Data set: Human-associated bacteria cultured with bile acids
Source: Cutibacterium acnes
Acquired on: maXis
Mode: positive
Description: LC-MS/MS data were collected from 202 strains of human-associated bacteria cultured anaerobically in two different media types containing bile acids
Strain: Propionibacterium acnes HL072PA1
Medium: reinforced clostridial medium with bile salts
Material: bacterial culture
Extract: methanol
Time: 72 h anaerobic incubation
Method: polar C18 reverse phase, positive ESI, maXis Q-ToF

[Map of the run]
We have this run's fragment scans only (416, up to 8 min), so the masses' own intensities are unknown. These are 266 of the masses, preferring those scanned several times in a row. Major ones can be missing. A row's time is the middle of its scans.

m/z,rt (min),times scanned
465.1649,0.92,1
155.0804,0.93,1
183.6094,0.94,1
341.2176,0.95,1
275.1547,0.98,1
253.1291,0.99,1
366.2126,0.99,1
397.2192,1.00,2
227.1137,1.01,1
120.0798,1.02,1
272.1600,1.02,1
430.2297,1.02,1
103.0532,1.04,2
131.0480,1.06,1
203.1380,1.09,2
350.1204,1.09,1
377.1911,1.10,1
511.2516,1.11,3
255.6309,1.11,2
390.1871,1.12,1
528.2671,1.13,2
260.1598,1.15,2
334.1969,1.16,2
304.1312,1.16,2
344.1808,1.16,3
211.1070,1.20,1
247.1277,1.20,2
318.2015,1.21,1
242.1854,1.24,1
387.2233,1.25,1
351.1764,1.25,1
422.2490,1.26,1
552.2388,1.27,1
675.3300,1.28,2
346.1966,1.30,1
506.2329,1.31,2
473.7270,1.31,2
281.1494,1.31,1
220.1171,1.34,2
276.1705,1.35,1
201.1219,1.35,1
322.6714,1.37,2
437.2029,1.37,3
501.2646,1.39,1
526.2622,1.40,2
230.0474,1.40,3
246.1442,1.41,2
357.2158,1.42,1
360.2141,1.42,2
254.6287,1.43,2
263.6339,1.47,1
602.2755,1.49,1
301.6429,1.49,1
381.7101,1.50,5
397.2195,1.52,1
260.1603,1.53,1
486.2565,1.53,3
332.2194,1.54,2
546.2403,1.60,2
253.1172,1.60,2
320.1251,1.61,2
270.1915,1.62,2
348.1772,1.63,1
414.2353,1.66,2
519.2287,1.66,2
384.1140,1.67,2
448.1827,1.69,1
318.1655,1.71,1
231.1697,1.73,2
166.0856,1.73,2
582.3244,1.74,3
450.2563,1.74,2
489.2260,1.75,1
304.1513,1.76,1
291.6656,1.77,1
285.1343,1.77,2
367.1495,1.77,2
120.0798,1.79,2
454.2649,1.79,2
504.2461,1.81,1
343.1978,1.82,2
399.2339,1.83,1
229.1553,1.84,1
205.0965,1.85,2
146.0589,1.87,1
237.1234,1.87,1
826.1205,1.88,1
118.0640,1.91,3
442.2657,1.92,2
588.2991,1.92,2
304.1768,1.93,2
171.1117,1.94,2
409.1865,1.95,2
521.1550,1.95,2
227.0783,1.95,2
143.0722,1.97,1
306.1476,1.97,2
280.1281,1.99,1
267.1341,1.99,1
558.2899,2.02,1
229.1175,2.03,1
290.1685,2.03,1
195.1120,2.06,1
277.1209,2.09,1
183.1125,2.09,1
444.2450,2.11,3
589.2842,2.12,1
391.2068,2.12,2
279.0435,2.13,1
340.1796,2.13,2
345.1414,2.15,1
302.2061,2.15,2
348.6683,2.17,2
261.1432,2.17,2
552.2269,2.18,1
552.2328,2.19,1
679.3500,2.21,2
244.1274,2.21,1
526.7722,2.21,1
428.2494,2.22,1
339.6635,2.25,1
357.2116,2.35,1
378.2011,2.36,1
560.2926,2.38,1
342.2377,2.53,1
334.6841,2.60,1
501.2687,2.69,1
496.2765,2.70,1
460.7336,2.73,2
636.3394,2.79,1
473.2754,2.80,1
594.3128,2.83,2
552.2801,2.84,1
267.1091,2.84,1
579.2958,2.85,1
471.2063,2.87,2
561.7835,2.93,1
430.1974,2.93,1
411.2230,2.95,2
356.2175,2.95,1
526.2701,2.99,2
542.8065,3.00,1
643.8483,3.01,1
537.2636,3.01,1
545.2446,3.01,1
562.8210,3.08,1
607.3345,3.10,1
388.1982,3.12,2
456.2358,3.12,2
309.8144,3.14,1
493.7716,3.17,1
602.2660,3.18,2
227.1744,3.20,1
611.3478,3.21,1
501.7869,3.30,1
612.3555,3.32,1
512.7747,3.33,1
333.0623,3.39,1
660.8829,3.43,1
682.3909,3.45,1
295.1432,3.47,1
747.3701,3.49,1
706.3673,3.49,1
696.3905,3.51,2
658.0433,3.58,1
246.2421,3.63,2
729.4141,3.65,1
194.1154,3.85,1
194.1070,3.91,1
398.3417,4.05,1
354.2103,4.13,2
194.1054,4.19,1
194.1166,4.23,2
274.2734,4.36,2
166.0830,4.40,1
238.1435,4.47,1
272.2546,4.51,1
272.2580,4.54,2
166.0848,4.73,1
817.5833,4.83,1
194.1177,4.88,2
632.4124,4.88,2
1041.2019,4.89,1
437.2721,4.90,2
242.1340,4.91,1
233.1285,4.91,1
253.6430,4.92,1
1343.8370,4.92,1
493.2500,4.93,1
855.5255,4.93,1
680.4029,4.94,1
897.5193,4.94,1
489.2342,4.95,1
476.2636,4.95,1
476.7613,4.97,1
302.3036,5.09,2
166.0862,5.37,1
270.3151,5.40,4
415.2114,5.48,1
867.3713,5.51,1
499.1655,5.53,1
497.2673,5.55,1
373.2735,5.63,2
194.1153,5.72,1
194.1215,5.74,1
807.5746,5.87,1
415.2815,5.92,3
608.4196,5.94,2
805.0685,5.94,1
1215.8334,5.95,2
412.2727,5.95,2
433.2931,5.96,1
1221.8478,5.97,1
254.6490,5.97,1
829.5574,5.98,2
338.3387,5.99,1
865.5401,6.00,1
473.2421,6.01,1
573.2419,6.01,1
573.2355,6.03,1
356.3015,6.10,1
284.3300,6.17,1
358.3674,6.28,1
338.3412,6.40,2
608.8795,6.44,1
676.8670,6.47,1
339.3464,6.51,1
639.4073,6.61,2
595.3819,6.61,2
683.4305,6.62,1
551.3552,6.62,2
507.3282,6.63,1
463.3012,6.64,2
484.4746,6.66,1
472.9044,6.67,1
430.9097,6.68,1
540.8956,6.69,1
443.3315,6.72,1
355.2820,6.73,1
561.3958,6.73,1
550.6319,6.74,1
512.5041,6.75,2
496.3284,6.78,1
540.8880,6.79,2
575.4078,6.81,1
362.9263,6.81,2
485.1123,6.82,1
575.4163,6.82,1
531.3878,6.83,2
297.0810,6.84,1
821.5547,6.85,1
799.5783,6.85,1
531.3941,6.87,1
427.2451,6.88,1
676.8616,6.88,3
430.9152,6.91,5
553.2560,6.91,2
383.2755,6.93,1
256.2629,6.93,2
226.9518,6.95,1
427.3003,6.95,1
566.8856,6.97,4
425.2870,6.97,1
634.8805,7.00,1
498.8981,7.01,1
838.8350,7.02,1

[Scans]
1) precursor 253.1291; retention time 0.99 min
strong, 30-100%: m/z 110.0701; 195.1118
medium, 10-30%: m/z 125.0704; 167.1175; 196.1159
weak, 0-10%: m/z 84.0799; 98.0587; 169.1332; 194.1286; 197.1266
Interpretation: Tentatively Pro-His, O=C(O)C(Cc1cnc[nH]1)NC(=O)C1CCCN1 or a related isomer (C11H16N4O3, [M+H]+). Estimated probability 0.51. Likely class: Carboxylic acids and derivatives.
Chance of each structure for C11H16N4O3 [M+H]+:
- Pro-His, O=C(O)C(Cc1cnc[nH]1)NC(=O)C1CCCN1, p=39%
- Histidylproline, NC(Cc1c[nH]cn1)C(=O)N1CCCC1C(=O)O, p=6%
- none of these, p=55%
Peak assignments:
- 195.1118 = C10H15N2O2+ loss of CH2N2O
- 194.1286 = C10H16N3O+ loss of CHNO2
- 169.1332 = C9H17N2O+ loss of C2N2O2
- 167.1175 = C9H15N2O+ loss of C2H2N2O2
- 125.0704 = C6H9N2O+
- 84.0799 = C5H10N+

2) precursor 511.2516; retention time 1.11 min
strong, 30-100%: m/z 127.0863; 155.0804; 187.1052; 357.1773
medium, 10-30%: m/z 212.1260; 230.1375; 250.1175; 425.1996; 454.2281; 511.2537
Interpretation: Tentatively CC(NC(=O)C1CCCN1C(=O)CNC(=O)C1CC(O)CN1C(=O)C1CCCN1C(=O)CN)C(=O)O or a related isomer (C22H34N6O8, [M+H]+). Estimated probability 0.68.
Peak assignments:
- 511.2537 = C22H35N6O8+ precursor
- 454.2281 = C20H32N5O7+ loss of C2H3NO
- 357.1773 = C15H25N4O6+
- 212.1260 = C9H16N4O2+•
- 155.0804 = C5H9N5O+•
- 127.0863 = C6H11N2O+

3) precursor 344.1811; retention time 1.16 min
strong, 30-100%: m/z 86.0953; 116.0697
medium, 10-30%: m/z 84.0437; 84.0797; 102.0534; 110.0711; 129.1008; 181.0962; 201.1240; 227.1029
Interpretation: C15H26N3O6+; most likely C15H25N3O6 as [M+H]+. No structure assigned. Estimated probability 0.95. Likely class: Carboxylic acids and derivatives.
Chance of each structure for C15H25N3O6 [M+H]+:
- Glu-Val-Pro, CC(C)C(NC(=O)C(N)CCC(=O)O)C(=O)N1CCCC1C(=O)O, p=47%
- Val-Glu-Pro, CC(C)C(N)C(=O)NC(CCC(=O)O)C(=O)N1CCCC1C(=O)O, p=3%
- none of these, p=50%
Peak assignments:
- 227.1029 = C10H15N2O4+
- 201.1240 = C9H17N2O3+
- 181.0962 = C9H13N2O2+
- 116.0697 = C5H10NO2+
- 110.0711 = C5H8N3+
- 84.0437 = C4H6NO+

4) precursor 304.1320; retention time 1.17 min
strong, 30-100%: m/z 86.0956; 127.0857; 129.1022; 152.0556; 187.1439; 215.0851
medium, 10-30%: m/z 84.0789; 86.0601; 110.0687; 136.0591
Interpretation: C12H22N3O4S+; most likely C12H21N3O4S as [M+H]+. No structure assigned. Estimated probability 0.73.
Chance of each structure for C12H21N3O4S [M+H]+:
- Gly-Pro-Met, CSCCC(NC(=O)C1CCCN1C(=O)CN)C(=O)O, p=18%
- none of these, p=82%
Peak assignments:
- 215.0851 = C9H15N2O2S+ loss of C3H7NO2
- 187.1439 = C9H19N2O2+
- 129.1022 = C6H13N2O+
- 127.0857 = C6H11N2O+
- 86.0956 = C5H12N+
- 86.0601 = C4H8NO+

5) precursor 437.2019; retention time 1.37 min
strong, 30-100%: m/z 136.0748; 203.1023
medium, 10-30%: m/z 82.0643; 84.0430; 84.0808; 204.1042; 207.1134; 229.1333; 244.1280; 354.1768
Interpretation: C20H29N4O7+; most likely C20H28N4O7 as [M+H]+. No structure assigned. Estimated probability 0.93. Likely class: Polypeptides.
Peak assignments:
- 354.1768 = C17H26N2O6+•
- 244.1280 = C10H18N3O4+
- 229.1333 = C14H17N2O+
- 207.1134 = C11H15N2O2+
- 203.1023 = C8H15N2O4+
- 136.0748 = C8H10NO+
- 84.0808 = C5H10N+
- 82.0643 = C5H8N+

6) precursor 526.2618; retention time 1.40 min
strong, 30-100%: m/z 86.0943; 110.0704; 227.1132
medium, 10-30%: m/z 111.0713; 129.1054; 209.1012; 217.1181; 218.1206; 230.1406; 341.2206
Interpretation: C22H36N7O8+; most likely C22H35N7O8 as [M+H]+. No structure assigned. Estimated probability 0.91. Likely class: Polypeptides. This scan alone may not settle the call.
Chance of each structure for C22H35N7O8 [M+H]+:
- CCC(C)C(NC(=O)CNC(=O)C(N)CCC(=O)O)C(=O)NC(Cc1cnc[nH]1)C(=O)NC(C)C(=O)O (in silico), p=12%
- CC(C)CC(NC(=O)CNC(=O)C(N)CCC(=O)O)C(=O)NC(Cc1cnc[nH]1)C(=O)NC(C)C(=O)O, p=7%
- none of these, p=81%
Peak assignments:
- 230.1406 = C12H16N5+
- 217.1181 = C9H17N2O4+
- 209.1012 = C8H17O6+
- 110.0704 = C5H8N3+

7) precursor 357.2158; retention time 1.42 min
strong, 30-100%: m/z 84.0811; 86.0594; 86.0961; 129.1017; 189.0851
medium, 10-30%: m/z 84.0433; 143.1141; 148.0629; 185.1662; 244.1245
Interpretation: Tentatively Ile-Pro-Gln, CCC(C)C(N)C(=O)N1CCCC1C(=O)NC(CCC(N)=O)C(=O)O or a related isomer (C16H28N4O5, [M+H]+). This scan alone may not settle the call. Estimated probability 0.51.
Chance of each structure for C16H28N4O5 [M+H]+:
- Ile-Pro-Gln, CCC(C)C(N)C(=O)N1CCCC1C(=O)NC(CCC(N)=O)C(=O)O, p=28%
- Leu-Pro-Gln, CC(C)CC(N)C(=O)N1CCCC1C(=O)NC(CCC(N)=O)C(=O)O, p=14%
- none of these, p=58%
Peak assignments:
- 148.0629 = C8H8N2O+•
- 129.1017 = C6H13N2O+
- 86.0961 = C5H12N+
- 86.0594 = C4H8NO+
- 84.0811 = C5H10N+

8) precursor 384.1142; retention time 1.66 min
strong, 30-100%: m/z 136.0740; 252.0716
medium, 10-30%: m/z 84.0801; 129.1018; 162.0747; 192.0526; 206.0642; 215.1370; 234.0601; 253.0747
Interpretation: Likely S-N6-succinyladenosine, O=C(O)CC(Nc1ncnc2c1ncn2C1OC(CO)C(O)C1O)C(=O)O (C14H17N5O8, [M+H]+). Estimated probability 0.77. Likely class: Purine nucleosides.
Chance of each structure for C14H17N5O8 [M+H]+:
- S-N6-succinyladenosine, O=C(O)CC(Nc1ncnc2c1ncn2C1OC(CO)C(O)C1O)C(=O)O, p=77%
- none of these, p=23%
Peak assignments:
- 234.0601 = C8H12NO7+
- 136.0740 = C6H8N4+•
- 129.1018 = C6H13N2O+
- 84.0801 = C5H10N+

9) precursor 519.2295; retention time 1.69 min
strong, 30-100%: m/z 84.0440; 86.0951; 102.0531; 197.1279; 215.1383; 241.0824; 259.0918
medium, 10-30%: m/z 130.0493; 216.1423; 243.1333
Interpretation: C21H35N4O11+; most likely C21H34N4O11 as [M+H]+. No structure assigned. Estimated probability 0.97. Likely class: Polypeptides.
Chance of each structure for C21H34N4O11 [M+H]+:
- CC(C)CC(NC(=O)C(N)CCC(=O)O)C(=O)NC(CCC(=O)O)C(=O)NC(CCC(=O)O)C(=O)O (in silico), p=15%
- none of these, p=85%
Peak assignments:
- 259.0918 = C10H15N2O6+
- 243.1333 = C11H19N2O4+
- 241.0824 = C10H13N2O5+
- 215.1383 = C10H19N2O3+
- 197.1279 = C10H17N2O2+
- 130.0493 = C5H8NO3+
- 84.0440 = C4H6NO+

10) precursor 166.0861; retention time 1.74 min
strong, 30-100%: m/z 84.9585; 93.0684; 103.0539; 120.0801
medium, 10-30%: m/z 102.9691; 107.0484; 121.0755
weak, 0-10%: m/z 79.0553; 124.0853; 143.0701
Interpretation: Likely Phenylalanine, NC(Cc1ccccc1)C(=O)O (C9H11NO2, [M+H]+). This scan alone may not settle the call. Estimated probability 0.73.
Chance of each structure for C9H11NO2 [M+H]+:
- Phenylalanine, NC(Cc1ccccc1)C(=O)O, p=73%
- none of these, p=27%
Peak assignments:
- 120.0801 = C8H10N+ phenylalanine immonium
- 107.0484 = C7H7O+ loss of C2H5NO
- 103.0539 = C8H7+ loss of CH5NO2

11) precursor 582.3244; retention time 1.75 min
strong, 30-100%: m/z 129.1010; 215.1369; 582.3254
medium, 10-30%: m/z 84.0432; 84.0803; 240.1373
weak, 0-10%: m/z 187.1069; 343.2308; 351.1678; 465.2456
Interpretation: C26H44N7O8+; most likely C26H43N7O8 as [M+H]+. No structure assigned. Estimated probability 0.95. Likely class: Polypeptides.
Peak assignments:
- 582.3254 = C26H44N7O8+ precursor
- 343.2308 = C11H31N6O6+
- 240.1373 = C16H18NO+
- 187.1069 = C8H15N2O3+
- 84.0803 = C5H10N+

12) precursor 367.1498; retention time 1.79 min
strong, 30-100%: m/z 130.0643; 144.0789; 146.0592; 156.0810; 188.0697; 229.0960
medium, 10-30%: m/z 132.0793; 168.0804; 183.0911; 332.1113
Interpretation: Level 3: C17H22N2O7 | [M+H]+ | 1-beta-D-Glucopyranosyl-L-tryptophan or isomer | NC(Cc1cn(C2OC(CO)C(O)C(O)C2O)c2ccccc12)C(=O)O. Class: Nucleoside and nucleotide analogues.
Peak assignments:
- 332.1113 = C17H18NO6+ loss of H2O + NH3
- 229.0960 = C13H13N2O2+
- 188.0697 = C11H10NO2+
- 183.0911 = C12H11N2+
- 168.0804 = C12H10N+
- 156.0810 = C11H10N+
- 146.0592 = C9H8NO+
- 130.0643 = C9H8N+

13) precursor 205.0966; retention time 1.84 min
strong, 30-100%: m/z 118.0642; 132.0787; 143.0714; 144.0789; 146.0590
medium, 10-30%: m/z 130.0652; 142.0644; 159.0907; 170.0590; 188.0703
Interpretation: Putatively Tryptophan (C11H12N2O2, [M+H]+): NC(Cc1c[nH]c2ccccc12)C(=O)O. Compound class: Organoheterocyclic compounds / Indoles and derivatives.
Peak assignments:
- 188.0703 = C11H10NO2+ loss of NH3
- 170.0590 = C11H8NO+ loss of H2O + NH3
- 159.0907 = C10H11N2+ tryptophan immonium
- 142.0644 = C10H8N+ loss of CH5NO2
- 130.0652 = C9H8N+ indolylmethyl (quinolinium)
- 118.0642 = C8H8N+ loss of C3H5NO2

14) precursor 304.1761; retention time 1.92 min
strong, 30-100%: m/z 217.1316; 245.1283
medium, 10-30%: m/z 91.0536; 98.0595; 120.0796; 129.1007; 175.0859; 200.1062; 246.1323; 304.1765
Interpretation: [M+H]+ of C15H21N5O2; probably N=C(N)NCCCC1NC(=O)C(Cc2ccccc2)NC1=O or a near isomer. Estimated probability 0.73. Likely class: Carboxylic acids and derivatives.
Peak assignments:
- 304.1765 = C15H22N5O2+ precursor
- 245.1283 = C14H17N2O2+ loss of CH5N3
- 217.1316 = C11H15N5+•
- 200.1062 = C13H14NO+
- 175.0859 = C10H11N2O+
- 98.0595 = C5H8NO+
- 91.0536 = C7H7+

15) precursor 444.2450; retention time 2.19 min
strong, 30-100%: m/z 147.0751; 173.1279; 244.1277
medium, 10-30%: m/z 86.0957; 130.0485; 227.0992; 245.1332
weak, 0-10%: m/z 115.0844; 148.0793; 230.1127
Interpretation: C19H34N5O7+; most likely C19H33N5O7 as [M+H]+. No structure assigned. Estimated probability 0.98.
Chance of each structure for C19H33N5O7 [M+H]+:
- CCC(C)C(NC(=O)C(N)CO)C(=O)N1CCCC1C(=O)NC(CCC(N)=O)C(=O)O (in silico), p=13%
- CC(C)CC(NC(=O)C(N)CO)C(=O)N1CCCC1C(=O)NC(CCC(N)=O)C(=O)O (in silico), p=6%
- none of these, p=81%
Peak assignments:
- 244.1277 = C10H18N3O4+
- 230.1127 = C9H16N3O4+
- 227.0992 = C5H15N4O6+
- 173.1279 = C8H17N2O2+
- 86.0957 = C5H12N+

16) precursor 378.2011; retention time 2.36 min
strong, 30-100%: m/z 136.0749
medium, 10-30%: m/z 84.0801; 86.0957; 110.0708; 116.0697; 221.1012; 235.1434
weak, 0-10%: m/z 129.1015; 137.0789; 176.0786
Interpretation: Tentatively Tyr-Val-Pro, CC(C)C(NC(=O)C(N)Cc1ccc(O)cc1)C(=O)N1CCCC1C(=O)O or a related isomer (C19H27N3O5, [M+H]+). Estimated probability 0.52. Likely class: Carboxylic acids and derivatives.
Peak assignments:
- 235.1434 = C13H19N2O2+
- 136.0749 = C8H10NO+
- 129.1015 = C6H13N2O+
- 116.0697 = C5H10NO2+
- 110.0708 = C5H8N3+
- 86.0957 = C5H12N+
- 84.0801 = C5H10N+

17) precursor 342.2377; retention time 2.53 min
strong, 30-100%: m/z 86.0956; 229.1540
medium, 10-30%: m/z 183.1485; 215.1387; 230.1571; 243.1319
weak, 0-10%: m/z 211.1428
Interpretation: [M+H]+ of C17H31N3O4: diprotin A, CCC(C)C(N)C(=O)N1CCCC1C(=O)NC(C(=O)O)C(C)CC, or an isomer much like it. Estimated probability 0.90.
Peak assignments:
- 229.1540 = C11H21N2O3+
- 215.1387 = C10H19N2O3+
- 183.1485 = C10H19N2O+
- 86.0956 = C5H12N+

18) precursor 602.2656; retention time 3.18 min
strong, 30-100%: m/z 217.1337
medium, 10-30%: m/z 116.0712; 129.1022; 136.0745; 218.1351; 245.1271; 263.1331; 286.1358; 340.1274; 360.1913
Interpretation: C29H40N5O7S+; most likely C29H39N5O7S as [M+H]+. No structure assigned. This scan alone may not settle the call. Estimated probability 0.89.
Chance of each structure for C29H39N5O7S [M+H]+:
- CSCCC(NC(=O)C1CCC(=O)N1)C(=O)N1CCCC1C(=O)NC(Cc1ccccc1)C(=O)N1CCCC1C(=O)O (in silico), p=18%
- none of these, p=82%
Peak assignments:
- 263.1331 = C13H19N4S+
- 217.1337 = C13H17N2O+
- 136.0745 = C6H8N4+•
- 129.1022 = C6H13N2O+
- 116.0712 = C5H10NO2+

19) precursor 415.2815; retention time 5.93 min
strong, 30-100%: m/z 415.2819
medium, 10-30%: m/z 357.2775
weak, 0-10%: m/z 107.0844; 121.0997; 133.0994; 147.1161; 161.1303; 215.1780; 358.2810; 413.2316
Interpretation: [M+Na]+ of C24H40O4: ChenoDeoxyCholic acid, CC(CCC(=O)O)C1CCC2C3C(O)CC4CC(O)CCC4(C)C3CCC12C, or an isomer much like it. Estimated probability 0.93. Likely class: Steroids and steroid derivatives.
Peak assignments:
- 415.2819 = C24H40NaO4+ precursor
- 147.1161 = C11H15+

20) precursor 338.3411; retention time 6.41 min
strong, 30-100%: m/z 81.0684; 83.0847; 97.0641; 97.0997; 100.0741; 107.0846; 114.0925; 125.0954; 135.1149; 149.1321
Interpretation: C22H44NO+; most likely C22H43NO as [M+H]+. No structure assigned.

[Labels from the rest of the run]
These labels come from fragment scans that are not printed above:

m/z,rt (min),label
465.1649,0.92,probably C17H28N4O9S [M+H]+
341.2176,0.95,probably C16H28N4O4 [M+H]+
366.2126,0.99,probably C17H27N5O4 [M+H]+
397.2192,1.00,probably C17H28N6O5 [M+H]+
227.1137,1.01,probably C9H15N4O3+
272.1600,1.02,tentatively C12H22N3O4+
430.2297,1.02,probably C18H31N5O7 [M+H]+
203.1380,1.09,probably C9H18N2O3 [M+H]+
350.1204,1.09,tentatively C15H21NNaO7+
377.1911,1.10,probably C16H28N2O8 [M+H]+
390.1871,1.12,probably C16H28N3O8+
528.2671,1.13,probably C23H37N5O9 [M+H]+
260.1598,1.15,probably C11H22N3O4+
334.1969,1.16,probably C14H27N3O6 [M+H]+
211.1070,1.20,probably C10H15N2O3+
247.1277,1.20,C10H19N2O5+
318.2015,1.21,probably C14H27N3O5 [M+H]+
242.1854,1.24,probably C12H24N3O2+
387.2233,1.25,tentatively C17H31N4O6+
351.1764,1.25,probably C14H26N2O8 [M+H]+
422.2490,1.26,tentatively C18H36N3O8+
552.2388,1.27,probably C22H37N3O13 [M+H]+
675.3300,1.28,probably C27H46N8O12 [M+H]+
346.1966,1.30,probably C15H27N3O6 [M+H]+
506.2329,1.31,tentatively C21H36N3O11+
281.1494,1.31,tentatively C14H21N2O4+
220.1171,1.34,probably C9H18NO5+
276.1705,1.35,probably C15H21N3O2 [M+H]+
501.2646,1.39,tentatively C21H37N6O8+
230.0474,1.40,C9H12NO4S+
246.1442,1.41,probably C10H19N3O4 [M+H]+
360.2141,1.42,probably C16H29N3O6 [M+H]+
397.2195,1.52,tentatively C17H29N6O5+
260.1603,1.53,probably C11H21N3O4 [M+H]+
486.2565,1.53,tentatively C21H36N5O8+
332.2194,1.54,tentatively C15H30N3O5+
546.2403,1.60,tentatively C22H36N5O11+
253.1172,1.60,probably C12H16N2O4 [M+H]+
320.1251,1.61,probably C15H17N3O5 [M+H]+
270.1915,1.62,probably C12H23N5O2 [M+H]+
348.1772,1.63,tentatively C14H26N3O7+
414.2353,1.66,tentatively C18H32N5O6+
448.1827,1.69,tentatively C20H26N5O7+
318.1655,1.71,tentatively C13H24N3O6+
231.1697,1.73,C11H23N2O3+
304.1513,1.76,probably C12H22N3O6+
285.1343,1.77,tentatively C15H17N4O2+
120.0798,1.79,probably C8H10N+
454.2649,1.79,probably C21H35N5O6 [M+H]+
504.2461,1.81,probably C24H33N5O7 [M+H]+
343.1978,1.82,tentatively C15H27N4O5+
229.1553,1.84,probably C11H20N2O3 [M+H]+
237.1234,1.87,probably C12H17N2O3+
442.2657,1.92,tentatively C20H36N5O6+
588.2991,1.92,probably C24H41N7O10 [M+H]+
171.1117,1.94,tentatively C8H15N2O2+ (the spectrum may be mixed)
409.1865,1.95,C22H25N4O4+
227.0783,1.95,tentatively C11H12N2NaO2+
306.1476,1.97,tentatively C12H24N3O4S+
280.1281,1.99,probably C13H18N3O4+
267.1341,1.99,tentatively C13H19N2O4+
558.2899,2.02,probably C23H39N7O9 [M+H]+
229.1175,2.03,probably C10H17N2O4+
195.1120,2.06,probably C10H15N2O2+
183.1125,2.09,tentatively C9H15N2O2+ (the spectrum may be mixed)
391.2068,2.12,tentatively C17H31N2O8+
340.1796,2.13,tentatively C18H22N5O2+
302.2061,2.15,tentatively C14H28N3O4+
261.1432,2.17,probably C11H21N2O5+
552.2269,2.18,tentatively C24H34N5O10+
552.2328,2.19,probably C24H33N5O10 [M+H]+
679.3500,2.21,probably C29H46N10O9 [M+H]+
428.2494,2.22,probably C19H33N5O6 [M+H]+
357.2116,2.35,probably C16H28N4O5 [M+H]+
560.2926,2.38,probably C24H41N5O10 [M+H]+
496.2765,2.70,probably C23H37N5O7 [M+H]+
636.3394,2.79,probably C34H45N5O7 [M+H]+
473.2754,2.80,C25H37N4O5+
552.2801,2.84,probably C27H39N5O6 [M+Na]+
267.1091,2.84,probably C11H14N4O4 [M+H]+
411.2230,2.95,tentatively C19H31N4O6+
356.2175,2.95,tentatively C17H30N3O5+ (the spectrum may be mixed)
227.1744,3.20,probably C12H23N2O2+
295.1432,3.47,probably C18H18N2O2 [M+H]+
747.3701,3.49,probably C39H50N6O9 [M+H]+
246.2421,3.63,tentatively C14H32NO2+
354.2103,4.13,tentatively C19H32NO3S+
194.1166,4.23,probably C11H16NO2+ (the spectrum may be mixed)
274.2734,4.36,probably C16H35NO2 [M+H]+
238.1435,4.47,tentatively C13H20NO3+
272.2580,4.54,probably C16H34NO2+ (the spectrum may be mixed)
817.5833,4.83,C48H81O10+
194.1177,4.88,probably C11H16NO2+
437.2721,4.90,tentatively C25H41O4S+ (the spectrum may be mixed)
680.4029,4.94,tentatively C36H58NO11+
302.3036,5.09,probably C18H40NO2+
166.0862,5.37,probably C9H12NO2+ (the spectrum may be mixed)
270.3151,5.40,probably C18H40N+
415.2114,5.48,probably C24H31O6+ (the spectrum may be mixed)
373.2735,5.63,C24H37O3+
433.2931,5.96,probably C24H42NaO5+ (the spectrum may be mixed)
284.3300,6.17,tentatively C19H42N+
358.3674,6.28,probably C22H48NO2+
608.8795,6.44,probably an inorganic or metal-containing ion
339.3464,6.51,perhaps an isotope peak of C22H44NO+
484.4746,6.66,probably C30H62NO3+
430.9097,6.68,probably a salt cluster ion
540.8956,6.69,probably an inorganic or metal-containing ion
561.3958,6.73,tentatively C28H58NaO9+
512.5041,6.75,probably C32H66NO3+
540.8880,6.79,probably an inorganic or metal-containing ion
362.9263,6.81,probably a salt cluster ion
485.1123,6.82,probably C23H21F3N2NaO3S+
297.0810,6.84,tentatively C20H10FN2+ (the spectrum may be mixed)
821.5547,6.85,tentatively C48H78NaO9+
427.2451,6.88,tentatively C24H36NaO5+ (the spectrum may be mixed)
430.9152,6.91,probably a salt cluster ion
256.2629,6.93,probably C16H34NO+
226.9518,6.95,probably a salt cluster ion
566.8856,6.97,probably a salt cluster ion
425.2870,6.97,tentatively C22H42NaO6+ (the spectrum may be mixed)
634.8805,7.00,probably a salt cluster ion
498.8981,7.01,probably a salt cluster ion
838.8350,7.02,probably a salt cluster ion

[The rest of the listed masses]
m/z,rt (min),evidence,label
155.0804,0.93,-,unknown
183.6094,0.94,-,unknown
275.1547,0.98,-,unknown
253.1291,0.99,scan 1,"tentatively Pro-His or an isomer, C11H16N4O3 [M+H]+"
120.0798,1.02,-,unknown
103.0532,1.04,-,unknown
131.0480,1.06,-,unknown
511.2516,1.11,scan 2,"tentatively CC(NC(=O)C1CCCN1C(=O)CNC(=O)C1CC(O)CN1C(=O)C1CCCN1C(=O)CN)C(=O)O or an isomer, C22H34N6O8 [M+H]+"
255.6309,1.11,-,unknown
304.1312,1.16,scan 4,probably C12H21N3O4S [M+H]+
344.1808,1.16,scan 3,probably C15H25N3O6 [M+H]+
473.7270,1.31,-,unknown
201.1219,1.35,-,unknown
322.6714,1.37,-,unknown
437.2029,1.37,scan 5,probably C20H28N4O7 [M+H]+
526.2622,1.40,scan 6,probably C22H35N7O8 [M+H]+
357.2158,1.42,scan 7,"tentatively Ile-Pro-Gln or an isomer, C16H28N4O5 [M+H]+"
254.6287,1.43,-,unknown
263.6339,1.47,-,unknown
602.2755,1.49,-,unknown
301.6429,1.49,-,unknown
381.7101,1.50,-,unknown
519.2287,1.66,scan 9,probably C21H34N4O11 [M+H]+
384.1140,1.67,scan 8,"likely S-N6-succinyladenosine, C14H17N5O8 [M+H]+"
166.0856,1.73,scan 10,"likely Phenylalanine, C9H11NO2 [M+H]+"
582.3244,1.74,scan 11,probably C26H43N7O8 [M+H]+
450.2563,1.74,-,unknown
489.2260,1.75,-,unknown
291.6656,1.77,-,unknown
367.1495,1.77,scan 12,"tentatively 1-beta-D-Glucopyranosyl-L-tryptophan or an isomer, C17H22N2O7 [M+H]+"
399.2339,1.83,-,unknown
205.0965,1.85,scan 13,"putatively Tryptophan, C11H12N2O2 [M+H]+"
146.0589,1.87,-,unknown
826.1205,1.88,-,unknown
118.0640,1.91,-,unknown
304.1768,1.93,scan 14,"likely N=C(N)NCCCC1NC(=O)C(Cc2ccccc2)NC1=O or an isomer, C15H21N5O2 [M+H]+"
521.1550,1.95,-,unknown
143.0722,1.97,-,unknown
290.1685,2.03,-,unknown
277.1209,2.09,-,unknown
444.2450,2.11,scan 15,probably C19H33N5O7 [M+H]+
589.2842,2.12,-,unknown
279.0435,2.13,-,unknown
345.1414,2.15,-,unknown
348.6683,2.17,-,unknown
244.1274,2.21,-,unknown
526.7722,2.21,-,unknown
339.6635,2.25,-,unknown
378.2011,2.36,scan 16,"tentatively Tyr-Val-Pro or an isomer, C19H27N3O5 [M+H]+"
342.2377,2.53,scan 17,"diprotin A or an isomer, C17H31N3O4 [M+H]+"
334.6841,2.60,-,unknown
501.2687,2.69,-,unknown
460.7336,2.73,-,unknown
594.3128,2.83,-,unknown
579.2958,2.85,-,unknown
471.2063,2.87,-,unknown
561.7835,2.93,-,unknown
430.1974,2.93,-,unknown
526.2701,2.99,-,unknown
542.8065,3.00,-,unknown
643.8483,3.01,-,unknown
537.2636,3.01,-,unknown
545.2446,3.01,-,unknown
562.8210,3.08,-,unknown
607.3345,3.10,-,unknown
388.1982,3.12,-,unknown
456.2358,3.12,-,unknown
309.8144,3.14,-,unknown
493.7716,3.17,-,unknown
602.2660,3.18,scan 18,probably C29H39N5O7S [M+H]+
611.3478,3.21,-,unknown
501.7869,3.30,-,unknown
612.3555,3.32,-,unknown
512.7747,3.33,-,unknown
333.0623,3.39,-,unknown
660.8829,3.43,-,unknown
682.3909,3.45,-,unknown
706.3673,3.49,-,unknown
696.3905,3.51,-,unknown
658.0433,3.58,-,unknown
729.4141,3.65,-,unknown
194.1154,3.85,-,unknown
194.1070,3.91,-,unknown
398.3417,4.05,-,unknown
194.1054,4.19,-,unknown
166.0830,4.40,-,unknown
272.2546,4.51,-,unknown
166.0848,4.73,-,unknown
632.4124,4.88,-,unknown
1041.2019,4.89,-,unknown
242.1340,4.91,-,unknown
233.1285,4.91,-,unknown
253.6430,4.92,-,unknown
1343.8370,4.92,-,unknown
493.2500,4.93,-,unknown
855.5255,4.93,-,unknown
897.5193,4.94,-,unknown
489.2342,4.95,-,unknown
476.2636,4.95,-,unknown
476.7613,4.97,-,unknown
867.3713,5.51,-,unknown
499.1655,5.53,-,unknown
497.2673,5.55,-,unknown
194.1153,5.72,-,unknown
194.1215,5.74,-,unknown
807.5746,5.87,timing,probably [2M+Na]+ of the molecule that gives 415.2815 (ChenoDeoxyCholic acid or an isomer)
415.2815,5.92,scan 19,"ChenoDeoxyCholic acid or an isomer, C24H40O4 [M+Na]+"
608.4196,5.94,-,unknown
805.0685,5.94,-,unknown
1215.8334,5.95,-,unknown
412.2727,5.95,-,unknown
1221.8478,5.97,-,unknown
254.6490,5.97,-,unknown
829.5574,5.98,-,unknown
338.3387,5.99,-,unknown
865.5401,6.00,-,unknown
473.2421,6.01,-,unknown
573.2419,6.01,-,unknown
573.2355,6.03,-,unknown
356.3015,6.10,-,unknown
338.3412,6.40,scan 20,probably C22H43NO [M+H]+
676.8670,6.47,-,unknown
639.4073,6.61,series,"probably a PEG-type polymer or detergent, in a series with steps of C2H4O"
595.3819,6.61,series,"probably a PEG-type polymer or detergent, in a series with steps of C2H4O"
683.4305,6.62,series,"probably a PEG-type polymer or detergent, in a series with steps of C2H4O"
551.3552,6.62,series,"probably a PEG-type polymer or detergent, in a series with steps of C2H4O"
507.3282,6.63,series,"probably a PEG-type polymer or detergent, in a series with steps of C2H4O"
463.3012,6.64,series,"probably a PEG-type polymer or detergent, in a series with steps of C2H4O"
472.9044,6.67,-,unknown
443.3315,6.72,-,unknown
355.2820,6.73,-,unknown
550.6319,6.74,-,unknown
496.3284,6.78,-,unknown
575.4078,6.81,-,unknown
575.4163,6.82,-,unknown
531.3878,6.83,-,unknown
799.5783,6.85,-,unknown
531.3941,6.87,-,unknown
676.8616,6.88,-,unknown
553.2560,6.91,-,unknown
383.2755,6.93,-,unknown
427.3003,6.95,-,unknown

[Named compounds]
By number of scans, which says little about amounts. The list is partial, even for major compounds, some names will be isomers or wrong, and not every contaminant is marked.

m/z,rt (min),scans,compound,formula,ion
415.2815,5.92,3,ChenoDeoxyCholic acid or an isomer,C24H40O4,[M+Na]+
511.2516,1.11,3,tentatively CC(NC(=O)C1CCCN1C(=O)CNC(=O)C1CC(O)CN1C(=O)C1CCCN1C(=O)CN)C(=O)O or an isomer,C22H34N6O8,[M+H]+
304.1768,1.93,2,likely N=C(N)NCCCC1NC(=O)C(Cc2ccccc2)NC1=O or an isomer,C15H21N5O2,[M+H]+
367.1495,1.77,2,tentatively 1-beta-D-Glucopyranosyl-L-tryptophan or an isomer,C17H22N2O7,[M+H]+
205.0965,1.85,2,putatively Tryptophan,C11H12N2O2,[M+H]+
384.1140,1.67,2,likely S-N6-succinyladenosine,C14H17N5O8,[M+H]+
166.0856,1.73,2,likely Phenylalanine,C9H11NO2,[M+H]+
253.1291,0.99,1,tentatively Pro-His or an isomer,C11H16N4O3,[M+H]+
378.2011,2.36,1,tentatively Tyr-Val-Pro or an isomer,C19H27N3O5,[M+H]+
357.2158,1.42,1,tentatively Ile-Pro-Gln or an isomer,C16H28N4O5,[M+H]+
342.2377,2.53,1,diprotin A or an isomer,C17H31N3O4,[M+H]+